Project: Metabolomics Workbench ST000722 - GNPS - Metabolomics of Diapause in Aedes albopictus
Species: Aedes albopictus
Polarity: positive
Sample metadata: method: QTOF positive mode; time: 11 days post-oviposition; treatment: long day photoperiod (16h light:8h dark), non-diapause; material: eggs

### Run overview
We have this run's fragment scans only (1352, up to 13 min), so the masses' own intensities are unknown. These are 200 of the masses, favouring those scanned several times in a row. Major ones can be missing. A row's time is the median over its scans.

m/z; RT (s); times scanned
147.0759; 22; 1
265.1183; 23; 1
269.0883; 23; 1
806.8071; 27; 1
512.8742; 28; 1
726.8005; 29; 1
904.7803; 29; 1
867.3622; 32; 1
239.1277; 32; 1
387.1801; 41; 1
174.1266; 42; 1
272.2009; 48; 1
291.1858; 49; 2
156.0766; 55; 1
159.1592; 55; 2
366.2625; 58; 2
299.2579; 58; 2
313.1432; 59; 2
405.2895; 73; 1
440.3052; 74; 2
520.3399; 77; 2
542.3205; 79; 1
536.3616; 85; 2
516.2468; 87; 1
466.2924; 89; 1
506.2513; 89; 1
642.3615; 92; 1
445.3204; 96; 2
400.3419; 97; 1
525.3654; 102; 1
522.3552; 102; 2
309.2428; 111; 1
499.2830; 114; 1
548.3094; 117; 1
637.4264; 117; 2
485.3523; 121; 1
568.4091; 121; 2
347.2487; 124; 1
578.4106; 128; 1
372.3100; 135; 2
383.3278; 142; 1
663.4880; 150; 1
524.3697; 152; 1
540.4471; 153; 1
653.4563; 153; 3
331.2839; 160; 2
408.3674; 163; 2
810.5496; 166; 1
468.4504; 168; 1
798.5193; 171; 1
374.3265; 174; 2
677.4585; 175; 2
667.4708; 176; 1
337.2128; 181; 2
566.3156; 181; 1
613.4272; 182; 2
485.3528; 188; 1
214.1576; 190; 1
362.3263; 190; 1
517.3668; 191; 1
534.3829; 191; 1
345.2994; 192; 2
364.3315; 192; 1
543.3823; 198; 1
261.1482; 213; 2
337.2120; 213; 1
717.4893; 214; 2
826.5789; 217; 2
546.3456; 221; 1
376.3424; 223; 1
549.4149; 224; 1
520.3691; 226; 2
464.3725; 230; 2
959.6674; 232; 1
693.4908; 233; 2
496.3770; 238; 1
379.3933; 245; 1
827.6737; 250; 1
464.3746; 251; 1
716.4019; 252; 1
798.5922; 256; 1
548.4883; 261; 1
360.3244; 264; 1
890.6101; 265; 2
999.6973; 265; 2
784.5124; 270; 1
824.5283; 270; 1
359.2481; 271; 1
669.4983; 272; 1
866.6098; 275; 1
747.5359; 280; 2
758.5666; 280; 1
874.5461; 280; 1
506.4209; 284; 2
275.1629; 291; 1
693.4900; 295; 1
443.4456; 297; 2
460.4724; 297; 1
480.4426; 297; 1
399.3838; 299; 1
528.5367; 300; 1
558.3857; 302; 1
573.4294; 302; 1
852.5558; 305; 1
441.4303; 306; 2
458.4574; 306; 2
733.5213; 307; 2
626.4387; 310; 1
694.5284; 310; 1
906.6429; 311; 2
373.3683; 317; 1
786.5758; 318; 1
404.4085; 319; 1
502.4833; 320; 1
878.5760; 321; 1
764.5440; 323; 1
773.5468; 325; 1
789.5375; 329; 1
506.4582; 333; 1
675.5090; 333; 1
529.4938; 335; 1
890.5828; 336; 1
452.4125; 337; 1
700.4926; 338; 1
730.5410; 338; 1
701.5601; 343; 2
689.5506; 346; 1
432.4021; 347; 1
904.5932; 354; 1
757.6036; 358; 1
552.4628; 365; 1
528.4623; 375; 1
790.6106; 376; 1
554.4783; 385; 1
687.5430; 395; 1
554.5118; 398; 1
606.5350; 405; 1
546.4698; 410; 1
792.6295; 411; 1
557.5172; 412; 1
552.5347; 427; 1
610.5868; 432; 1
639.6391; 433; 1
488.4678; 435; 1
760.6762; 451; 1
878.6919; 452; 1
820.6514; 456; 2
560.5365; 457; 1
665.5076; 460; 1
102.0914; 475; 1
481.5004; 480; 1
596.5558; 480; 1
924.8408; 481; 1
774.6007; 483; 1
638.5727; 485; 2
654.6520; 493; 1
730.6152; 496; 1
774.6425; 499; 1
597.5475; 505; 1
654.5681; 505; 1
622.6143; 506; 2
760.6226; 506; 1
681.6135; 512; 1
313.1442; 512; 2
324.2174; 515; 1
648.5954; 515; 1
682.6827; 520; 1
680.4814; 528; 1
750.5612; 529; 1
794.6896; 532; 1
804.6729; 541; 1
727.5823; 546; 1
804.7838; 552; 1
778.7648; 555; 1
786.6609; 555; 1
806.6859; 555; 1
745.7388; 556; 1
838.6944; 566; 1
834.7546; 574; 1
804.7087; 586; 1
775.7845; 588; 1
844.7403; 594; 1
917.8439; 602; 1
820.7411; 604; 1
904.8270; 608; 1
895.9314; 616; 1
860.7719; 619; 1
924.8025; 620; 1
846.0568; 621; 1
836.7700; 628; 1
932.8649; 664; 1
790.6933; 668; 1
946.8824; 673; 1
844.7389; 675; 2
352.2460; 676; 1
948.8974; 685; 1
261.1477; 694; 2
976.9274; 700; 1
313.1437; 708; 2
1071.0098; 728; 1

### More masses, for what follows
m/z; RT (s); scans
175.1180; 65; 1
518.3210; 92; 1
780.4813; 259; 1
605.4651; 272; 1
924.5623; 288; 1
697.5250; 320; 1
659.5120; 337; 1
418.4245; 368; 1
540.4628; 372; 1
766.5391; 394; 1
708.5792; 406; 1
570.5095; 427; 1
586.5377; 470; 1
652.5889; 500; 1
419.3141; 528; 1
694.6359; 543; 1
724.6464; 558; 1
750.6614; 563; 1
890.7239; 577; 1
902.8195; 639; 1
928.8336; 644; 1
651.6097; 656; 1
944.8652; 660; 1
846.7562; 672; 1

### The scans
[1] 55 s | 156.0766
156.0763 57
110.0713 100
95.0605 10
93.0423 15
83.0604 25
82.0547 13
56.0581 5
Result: Level 2: histidine | C6H9N3O2 | [M+H]+ | c1ncc(CC(N)C(=O)O)[nH]1. (Organic acids and derivatives / Carboxylic acids and derivatives)

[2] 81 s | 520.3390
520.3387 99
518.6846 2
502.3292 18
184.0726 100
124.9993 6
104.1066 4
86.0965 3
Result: Level 3: LPC 18:2 | C26H50NO7P | [M+H]+.

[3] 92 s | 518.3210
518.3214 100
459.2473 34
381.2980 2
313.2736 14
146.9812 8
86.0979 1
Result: Neutral losses: C3H9N to 459.2473. A weak lead: LPC 16:0, C24H50NO7P, [M+Na]+. (p = 0.63)

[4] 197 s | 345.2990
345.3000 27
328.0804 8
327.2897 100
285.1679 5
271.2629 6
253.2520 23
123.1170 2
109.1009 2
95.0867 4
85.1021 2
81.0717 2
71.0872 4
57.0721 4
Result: A weak lead: MG 17:0, C20H40O4, [M+H]+. (p = 0.62)

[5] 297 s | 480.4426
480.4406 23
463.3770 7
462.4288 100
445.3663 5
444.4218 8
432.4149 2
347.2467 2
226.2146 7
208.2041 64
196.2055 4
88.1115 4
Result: Neutral losses: H2O to 462.4288. A weak lead: Cer 30:2;O2, C30H57NO3, [M+H]+. (p = 0.61)

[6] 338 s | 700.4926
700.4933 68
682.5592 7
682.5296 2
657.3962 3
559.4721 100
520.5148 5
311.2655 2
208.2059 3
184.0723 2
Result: Fragments are those of a phosphatidylethanolamine. Mass fits PE 33:3, C38H70NO8P, as [M+H]+.

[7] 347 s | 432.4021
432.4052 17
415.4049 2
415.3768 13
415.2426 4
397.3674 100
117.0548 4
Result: Neutral losses: NH3 to 415.3768. A weak lead: MG 22:0, C25H50O4, [M+NH4]+. (p = 0.63)

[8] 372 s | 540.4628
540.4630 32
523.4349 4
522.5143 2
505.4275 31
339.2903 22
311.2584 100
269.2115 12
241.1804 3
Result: DG 13:1_16:1, C32H58O5, [M+NH4]+; diacylglycerol by its class-specific fragments.

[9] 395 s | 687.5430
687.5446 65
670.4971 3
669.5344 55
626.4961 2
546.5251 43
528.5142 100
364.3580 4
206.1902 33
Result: Neutral losses: H2O to 669.5344, C2H8NO4P to 546.5251. Probably PE-Cer 36:2;O2, C38H75N2O6P, as [M+H]+. (p = 0.75)

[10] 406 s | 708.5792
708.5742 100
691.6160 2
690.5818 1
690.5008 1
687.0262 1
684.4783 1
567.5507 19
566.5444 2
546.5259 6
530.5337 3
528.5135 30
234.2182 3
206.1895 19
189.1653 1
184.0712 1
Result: Neutral losses: C6H10O5 to 546.5259, C6H12O6 to 528.5135. Probably HexCer 36:2;O2, C42H79NO8, as [M+H-H2O]+. (p = 0.75)

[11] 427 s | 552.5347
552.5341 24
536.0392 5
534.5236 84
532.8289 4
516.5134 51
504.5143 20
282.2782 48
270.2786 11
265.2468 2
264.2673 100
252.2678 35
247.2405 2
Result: Cer 18:1;O2/17:0, C35H69NO3, [M+H]+; ceramide by its class-specific fragments.

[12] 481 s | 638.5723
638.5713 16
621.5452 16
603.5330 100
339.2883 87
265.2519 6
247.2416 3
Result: The fragments point to diacylglycerol: DG 18:1_18:1, C39H72O5, [M+NH4]+. Double-bond positions are not determined.

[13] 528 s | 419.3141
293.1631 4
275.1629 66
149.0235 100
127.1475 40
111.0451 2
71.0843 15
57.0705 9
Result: [M+H]+ of C26H42O4; probably Diisononyl phthalate, CC(C)CCCCCCOC(=O)c1ccccc1C(=O)OCCCCCCC(C)C or a near isomer. (p = 0.75)

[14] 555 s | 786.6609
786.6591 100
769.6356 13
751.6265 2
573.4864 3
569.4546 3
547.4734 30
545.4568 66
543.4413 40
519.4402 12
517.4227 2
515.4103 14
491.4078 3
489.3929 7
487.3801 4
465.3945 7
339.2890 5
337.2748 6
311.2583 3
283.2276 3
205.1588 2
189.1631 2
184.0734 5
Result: [M+NH4]+ of TG 46:5, C49H84O6 (rule-based lipid annotation).

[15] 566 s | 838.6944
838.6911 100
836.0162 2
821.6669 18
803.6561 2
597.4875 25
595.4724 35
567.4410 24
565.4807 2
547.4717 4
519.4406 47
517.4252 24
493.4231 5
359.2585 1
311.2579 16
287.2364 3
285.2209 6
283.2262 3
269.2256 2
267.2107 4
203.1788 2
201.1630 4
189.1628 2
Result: [M+NH4]+ of TG 50:7, C53H88O6 (rule-based lipid annotation).

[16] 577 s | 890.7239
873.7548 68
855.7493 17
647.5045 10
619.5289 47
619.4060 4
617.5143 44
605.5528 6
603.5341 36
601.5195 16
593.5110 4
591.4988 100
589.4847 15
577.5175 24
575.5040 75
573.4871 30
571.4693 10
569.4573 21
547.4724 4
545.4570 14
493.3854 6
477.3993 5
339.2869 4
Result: Level 3: TG 54:9 | C57H92O6 | [M+NH4]+.

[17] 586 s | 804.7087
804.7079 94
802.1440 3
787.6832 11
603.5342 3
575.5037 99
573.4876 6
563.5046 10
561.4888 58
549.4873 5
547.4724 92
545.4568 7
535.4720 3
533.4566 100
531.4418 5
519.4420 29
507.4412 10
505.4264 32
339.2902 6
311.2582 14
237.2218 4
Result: [M+NH4]+ of TG 47:3, C50H90O6 (rule-based lipid annotation).

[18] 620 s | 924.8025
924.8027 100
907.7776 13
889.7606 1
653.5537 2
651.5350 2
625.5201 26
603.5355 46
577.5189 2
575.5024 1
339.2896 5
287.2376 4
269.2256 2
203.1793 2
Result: Lipid: TG 56:6 (C59H102O6, [M+NH4]+).

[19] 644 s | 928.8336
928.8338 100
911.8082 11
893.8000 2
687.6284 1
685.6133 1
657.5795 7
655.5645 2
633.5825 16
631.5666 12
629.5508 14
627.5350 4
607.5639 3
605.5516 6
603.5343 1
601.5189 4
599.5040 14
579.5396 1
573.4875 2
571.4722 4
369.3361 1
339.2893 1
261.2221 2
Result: triacylglycerol; TG 56:4; C59H106O6; [M+NH4]+.

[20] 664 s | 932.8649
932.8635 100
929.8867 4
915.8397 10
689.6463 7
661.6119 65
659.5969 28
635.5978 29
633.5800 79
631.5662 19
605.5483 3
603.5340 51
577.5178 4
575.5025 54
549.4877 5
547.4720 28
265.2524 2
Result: [M+NH4]+ of TG 56:2, C59H110O6 (rule-based lipid annotation).

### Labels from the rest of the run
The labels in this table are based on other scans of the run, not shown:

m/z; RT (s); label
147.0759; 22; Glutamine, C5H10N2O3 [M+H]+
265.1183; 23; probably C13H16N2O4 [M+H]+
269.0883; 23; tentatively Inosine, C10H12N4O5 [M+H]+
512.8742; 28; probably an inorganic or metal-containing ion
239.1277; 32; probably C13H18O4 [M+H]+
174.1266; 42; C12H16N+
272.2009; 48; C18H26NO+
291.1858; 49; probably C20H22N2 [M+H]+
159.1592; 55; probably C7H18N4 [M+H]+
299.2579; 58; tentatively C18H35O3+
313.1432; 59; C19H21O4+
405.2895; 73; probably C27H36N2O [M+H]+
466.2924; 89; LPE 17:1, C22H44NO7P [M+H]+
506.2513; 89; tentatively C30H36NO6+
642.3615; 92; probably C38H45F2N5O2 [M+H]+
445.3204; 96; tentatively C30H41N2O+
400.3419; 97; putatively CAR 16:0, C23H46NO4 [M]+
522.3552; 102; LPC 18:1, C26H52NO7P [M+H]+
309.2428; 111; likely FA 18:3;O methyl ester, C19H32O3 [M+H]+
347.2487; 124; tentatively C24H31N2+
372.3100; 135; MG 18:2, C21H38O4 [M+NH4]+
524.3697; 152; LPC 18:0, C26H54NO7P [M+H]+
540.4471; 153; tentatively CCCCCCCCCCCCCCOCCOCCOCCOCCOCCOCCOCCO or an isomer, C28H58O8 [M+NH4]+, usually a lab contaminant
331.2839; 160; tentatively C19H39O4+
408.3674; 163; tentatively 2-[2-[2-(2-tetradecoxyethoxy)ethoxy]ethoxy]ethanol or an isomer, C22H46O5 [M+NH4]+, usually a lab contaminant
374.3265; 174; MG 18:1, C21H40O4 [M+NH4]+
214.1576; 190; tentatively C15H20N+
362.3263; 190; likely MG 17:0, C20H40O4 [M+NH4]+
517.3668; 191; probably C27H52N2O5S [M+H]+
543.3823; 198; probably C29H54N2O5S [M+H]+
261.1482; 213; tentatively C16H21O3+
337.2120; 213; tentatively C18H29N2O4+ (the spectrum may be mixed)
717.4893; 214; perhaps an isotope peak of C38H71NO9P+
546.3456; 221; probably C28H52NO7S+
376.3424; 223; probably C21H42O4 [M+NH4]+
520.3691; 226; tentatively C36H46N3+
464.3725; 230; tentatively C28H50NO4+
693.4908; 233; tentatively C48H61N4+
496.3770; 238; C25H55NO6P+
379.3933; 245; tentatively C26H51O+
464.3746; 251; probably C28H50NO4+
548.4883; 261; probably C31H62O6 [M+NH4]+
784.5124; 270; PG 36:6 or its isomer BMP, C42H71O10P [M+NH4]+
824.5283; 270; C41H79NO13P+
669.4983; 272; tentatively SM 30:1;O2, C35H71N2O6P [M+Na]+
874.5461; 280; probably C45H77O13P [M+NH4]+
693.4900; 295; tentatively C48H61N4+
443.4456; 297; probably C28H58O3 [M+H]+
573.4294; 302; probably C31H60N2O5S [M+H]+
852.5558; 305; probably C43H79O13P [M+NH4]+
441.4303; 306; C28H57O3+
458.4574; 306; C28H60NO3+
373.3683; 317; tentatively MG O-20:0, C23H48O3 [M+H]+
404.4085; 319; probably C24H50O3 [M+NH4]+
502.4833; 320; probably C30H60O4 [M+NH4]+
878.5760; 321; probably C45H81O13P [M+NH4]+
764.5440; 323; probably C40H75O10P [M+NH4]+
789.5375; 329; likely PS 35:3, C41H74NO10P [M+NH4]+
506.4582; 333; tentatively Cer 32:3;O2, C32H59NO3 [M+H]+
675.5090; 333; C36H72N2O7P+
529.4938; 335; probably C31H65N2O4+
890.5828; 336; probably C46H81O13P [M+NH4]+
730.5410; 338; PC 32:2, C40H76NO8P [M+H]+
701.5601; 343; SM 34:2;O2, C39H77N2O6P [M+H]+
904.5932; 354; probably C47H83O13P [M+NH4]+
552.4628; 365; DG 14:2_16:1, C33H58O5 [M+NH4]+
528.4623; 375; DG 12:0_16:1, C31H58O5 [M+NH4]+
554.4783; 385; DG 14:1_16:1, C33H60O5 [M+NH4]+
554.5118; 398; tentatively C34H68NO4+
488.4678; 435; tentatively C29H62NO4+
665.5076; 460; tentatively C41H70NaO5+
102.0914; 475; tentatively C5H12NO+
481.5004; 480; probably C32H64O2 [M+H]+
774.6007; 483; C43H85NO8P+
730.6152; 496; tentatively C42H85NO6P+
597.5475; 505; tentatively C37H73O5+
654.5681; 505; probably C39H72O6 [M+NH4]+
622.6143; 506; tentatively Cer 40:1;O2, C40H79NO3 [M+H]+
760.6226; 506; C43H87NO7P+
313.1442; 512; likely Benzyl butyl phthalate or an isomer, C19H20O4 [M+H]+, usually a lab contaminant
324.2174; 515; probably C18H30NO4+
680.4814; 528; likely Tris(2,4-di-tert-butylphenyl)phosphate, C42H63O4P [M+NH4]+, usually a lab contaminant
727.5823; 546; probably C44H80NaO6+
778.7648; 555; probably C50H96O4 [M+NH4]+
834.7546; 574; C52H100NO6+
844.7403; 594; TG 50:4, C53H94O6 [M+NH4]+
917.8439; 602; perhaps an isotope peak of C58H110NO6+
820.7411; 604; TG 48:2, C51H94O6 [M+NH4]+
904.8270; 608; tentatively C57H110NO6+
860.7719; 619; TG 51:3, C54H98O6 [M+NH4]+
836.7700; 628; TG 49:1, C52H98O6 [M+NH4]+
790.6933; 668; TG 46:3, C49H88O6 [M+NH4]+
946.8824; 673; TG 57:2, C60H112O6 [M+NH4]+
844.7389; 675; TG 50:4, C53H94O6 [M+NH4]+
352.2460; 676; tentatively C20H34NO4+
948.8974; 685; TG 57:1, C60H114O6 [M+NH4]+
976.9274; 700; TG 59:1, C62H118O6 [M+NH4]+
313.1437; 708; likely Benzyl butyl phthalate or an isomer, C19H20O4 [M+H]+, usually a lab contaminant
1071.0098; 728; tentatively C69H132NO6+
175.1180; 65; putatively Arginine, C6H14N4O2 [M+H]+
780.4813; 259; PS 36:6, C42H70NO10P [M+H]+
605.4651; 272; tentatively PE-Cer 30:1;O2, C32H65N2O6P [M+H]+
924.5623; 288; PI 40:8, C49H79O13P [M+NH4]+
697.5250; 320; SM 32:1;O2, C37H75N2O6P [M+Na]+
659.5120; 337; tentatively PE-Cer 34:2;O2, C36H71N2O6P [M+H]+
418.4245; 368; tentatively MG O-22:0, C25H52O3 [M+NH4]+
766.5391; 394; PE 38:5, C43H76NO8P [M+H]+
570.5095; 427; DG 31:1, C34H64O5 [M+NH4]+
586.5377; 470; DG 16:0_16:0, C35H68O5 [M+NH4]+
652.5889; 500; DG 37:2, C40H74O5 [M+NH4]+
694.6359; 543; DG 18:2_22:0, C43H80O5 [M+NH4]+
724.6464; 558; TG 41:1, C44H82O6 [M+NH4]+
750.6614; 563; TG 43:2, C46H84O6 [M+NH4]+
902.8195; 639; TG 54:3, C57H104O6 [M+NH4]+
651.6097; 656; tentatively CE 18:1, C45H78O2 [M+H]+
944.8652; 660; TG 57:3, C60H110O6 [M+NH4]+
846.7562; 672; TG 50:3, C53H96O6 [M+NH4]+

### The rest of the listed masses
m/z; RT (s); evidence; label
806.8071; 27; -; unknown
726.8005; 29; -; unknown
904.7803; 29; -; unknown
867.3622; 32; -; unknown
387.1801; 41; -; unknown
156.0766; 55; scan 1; putatively histidine, C6H9N3O2 [M+H]+
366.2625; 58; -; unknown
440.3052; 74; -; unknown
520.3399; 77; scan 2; LPC 18:2, C26H50NO7P [M+H]+
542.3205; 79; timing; probably [M+Na]+ of the molecule that gives 520.3399 (LPC 18:2)
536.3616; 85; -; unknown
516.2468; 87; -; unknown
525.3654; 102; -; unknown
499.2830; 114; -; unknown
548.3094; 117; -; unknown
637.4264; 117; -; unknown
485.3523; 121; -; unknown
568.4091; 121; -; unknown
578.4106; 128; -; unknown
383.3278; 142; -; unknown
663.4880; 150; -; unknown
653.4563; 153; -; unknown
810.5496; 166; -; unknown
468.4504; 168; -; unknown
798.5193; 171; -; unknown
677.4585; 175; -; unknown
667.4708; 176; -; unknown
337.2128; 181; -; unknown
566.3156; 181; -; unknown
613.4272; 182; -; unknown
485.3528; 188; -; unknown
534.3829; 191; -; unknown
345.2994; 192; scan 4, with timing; probably [M+H]+ of the molecule that gives 362.3263 (likely MG 17:0)
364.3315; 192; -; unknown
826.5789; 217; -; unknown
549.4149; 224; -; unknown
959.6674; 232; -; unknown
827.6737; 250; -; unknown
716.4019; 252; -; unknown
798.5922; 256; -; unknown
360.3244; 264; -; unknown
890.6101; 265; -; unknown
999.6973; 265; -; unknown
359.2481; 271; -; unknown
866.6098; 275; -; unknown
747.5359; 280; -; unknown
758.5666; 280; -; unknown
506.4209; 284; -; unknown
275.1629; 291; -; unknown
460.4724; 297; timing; probably [M+NH4]+ of the molecule that gives 443.4456 (C28H58O3)
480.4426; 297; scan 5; tentatively Cer 30:2;O2, C30H57NO3 [M+H]+
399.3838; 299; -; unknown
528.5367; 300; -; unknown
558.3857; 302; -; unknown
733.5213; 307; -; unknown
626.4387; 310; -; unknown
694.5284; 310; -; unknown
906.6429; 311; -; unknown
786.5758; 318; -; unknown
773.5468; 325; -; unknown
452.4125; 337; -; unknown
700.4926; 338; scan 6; PE 33:3, C38H70NO8P [M+H]+
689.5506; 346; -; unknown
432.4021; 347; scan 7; tentatively MG 22:0, C25H50O4 [M+NH4]+
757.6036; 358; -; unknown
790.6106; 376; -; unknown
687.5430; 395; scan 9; likely PE-Cer 36:2;O2, C38H75N2O6P [M+H]+
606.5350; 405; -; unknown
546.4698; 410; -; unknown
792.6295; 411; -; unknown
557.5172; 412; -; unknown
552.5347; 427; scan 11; Cer 18:1;O2/17:0, C35H69NO3 [M+H]+
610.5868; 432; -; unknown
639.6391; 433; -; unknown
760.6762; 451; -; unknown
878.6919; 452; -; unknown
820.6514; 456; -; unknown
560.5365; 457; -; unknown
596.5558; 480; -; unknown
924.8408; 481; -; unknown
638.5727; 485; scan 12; DG 18:1_18:1, C39H72O5 [M+NH4]+
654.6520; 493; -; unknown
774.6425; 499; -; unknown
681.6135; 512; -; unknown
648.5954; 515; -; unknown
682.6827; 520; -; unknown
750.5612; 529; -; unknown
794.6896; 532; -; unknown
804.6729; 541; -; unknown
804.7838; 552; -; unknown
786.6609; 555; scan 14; TG 46:5, C49H84O6 [M+NH4]+
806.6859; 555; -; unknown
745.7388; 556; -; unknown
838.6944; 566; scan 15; TG 50:7, C53H88O6 [M+NH4]+
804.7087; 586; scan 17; TG 47:3, C50H90O6 [M+NH4]+
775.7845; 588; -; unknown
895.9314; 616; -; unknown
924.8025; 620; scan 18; TG 56:6, C59H102O6 [M+NH4]+
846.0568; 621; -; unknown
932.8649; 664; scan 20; TG 56:2, C59H110O6 [M+NH4]+
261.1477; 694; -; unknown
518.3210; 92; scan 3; tentatively LPC 16:0, C24H50NO7P [M+Na]+
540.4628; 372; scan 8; DG 13:1_16:1, C32H58O5 [M+NH4]+
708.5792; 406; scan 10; likely HexCer 36:2;O2, C42H79NO8 [M+H-H2O]+
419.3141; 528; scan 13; likely Diisononyl phthalate or an isomer, C26H42O4 [M+H]+, usually a lab contaminant
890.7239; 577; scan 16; TG 54:9, C57H92O6 [M+NH4]+
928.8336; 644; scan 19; TG 56:4, C59H106O6 [M+NH4]+

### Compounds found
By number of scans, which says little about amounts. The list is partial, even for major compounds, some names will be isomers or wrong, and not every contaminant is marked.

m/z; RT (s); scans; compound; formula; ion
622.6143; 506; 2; tentatively Cer 40:1;O2; C40H79NO3; [M+H]+
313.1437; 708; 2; likely Benzyl butyl phthalate or an isomer, usually a lab contaminant; C19H20O4; [M+H]+
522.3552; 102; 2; LPC 18:1; C26H52NO7P; [M+H]+
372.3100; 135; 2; MG 18:2; C21H38O4; [M+NH4]+
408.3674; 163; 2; tentatively 2-[2-[2-(2-tetradecoxyethoxy)ethoxy]ethoxy]ethanol or an isomer, usually a lab contaminant; C22H46O5; [M+NH4]+
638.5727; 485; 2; DG 18:1_18:1; C39H72O5; [M+NH4]+
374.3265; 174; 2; MG 18:1; C21H40O4; [M+NH4]+
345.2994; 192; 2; likely MG 17:0; C20H40O4; probably [M+H]+
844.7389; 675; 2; TG 50:4; C53H94O6; [M+NH4]+
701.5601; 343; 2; SM 34:2;O2; C39H77N2O6P; [M+H]+
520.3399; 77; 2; LPC 18:2; C26H50NO7P; [M+H]+
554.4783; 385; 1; DG 14:1_16:1; C33H60O5; [M+NH4]+
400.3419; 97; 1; putatively CAR 16:0; C23H46NO4; [M]+
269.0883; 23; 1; tentatively Inosine; C10H12N4O5; [M+H]+
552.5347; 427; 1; Cer 18:1;O2/17:0; C35H69NO3; [M+H]+
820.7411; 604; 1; TG 48:2; C51H94O6; [M+NH4]+
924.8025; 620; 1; TG 56:6; C59H102O6; [M+NH4]+
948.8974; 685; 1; TG 57:1; C60H114O6; [M+NH4]+
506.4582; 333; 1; tentatively Cer 32:3;O2; C32H59NO3; [M+H]+
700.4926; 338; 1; PE 33:3; C38H70NO8P; [M+H]+
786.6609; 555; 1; TG 46:5; C49H84O6; [M+NH4]+
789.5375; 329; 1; likely PS 35:3; C41H74NO10P; [M+NH4]+
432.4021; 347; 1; tentatively MG 22:0; C25H50O4; [M+NH4]+
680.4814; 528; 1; likely Tris(2,4-di-tert-butylphenyl)phosphate, usually a lab contaminant; C42H63O4P; [M+NH4]+
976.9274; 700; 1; TG 59:1; C62H118O6; [M+NH4]+
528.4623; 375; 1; DG 12:0_16:1; C31H58O5; [M+NH4]+
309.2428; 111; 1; likely FA 18:3;O methyl ester; C19H32O3; [M+H]+
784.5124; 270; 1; PG 36:6 or its isomer BMP; C42H71O10P; [M+NH4]+
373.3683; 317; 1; tentatively MG O-20:0; C23H48O3; [M+H]+
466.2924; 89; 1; LPE 17:1; C22H44NO7P; [M+H]+
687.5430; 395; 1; likely PE-Cer 36:2;O2; C38H75N2O6P; [M+H]+
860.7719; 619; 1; TG 51:3; C54H98O6; [M+NH4]+
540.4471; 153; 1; tentatively CCCCCCCCCCCCCCOCCOCCOCCOCCOCCOCCOCCO or an isomer, usually a lab contaminant; C28H58O8; [M+NH4]+
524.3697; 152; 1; LPC 18:0; C26H54NO7P; [M+H]+
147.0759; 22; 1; Glutamine; C5H10N2O3; [M+H]+
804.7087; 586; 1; TG 47:3; C50H90O6; [M+NH4]+
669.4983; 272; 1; tentatively SM 30:1;O2; C35H71N2O6P; [M+Na]+
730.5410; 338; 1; PC 32:2; C40H76NO8P; [M+H]+
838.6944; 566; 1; TG 50:7; C53H88O6; [M+NH4]+
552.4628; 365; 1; DG 14:2_16:1; C33H58O5; [M+NH4]+
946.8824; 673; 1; TG 57:2; C60H112O6; [M+NH4]+
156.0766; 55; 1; putatively histidine; C6H9N3O2; [M+H]+
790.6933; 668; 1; TG 46:3; C49H88O6; [M+NH4]+
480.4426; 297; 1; tentatively Cer 30:2;O2; C30H57NO3; [M+H]+
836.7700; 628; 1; TG 49:1; C52H98O6; [M+NH4]+
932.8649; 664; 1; TG 56:2; C59H110O6; [M+NH4]+
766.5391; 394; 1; PE 38:5; C43H76NO8P; [M+H]+
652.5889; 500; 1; DG 37:2; C40H74O5; [M+NH4]+
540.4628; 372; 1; DG 13:1_16:1; C32H58O5; [M+NH4]+
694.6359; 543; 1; DG 18:2_22:0; C43H80O5; [M+NH4]+
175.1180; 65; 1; putatively Arginine; C6H14N4O2; [M+H]+
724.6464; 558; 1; TG 41:1; C44H82O6; [M+NH4]+
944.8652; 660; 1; TG 57:3; C60H110O6; [M+NH4]+
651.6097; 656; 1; tentatively CE 18:1; C45H78O2; [M+H]+
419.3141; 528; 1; likely Diisononyl phthalate or an isomer, usually a lab contaminant; C26H42O4; [M+H]+
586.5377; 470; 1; DG 16:0_16:0; C35H68O5; [M+NH4]+
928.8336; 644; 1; TG 56:4; C59H106O6; [M+NH4]+
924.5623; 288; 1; PI 40:8; C49H79O13P; [M+NH4]+
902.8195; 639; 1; TG 54:3; C57H104O6; [M+NH4]+
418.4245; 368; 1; tentatively MG O-22:0; C25H52O3; [M+NH4]+
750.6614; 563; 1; TG 43:2; C46H84O6; [M+NH4]+
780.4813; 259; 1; PS 36:6; C42H70NO10P; [M+H]+
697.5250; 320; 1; SM 32:1;O2; C37H75N2O6P; [M+Na]+
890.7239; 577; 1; TG 54:9; C57H92O6; [M+NH4]+
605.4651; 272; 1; tentatively PE-Cer 30:1;O2; C32H65N2O6P; [M+H]+
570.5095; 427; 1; DG 31:1; C34H64O5; [M+NH4]+
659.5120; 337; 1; tentatively PE-Cer 34:2;O2; C36H71N2O6P; [M+H]+
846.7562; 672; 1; TG 50:3; C53H96O6; [M+NH4]+
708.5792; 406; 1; likely HexCer 36:2;O2; C42H79NO8; [M+H-H2O]+
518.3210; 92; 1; tentatively LPC 16:0; C24H50NO7P; [M+Na]+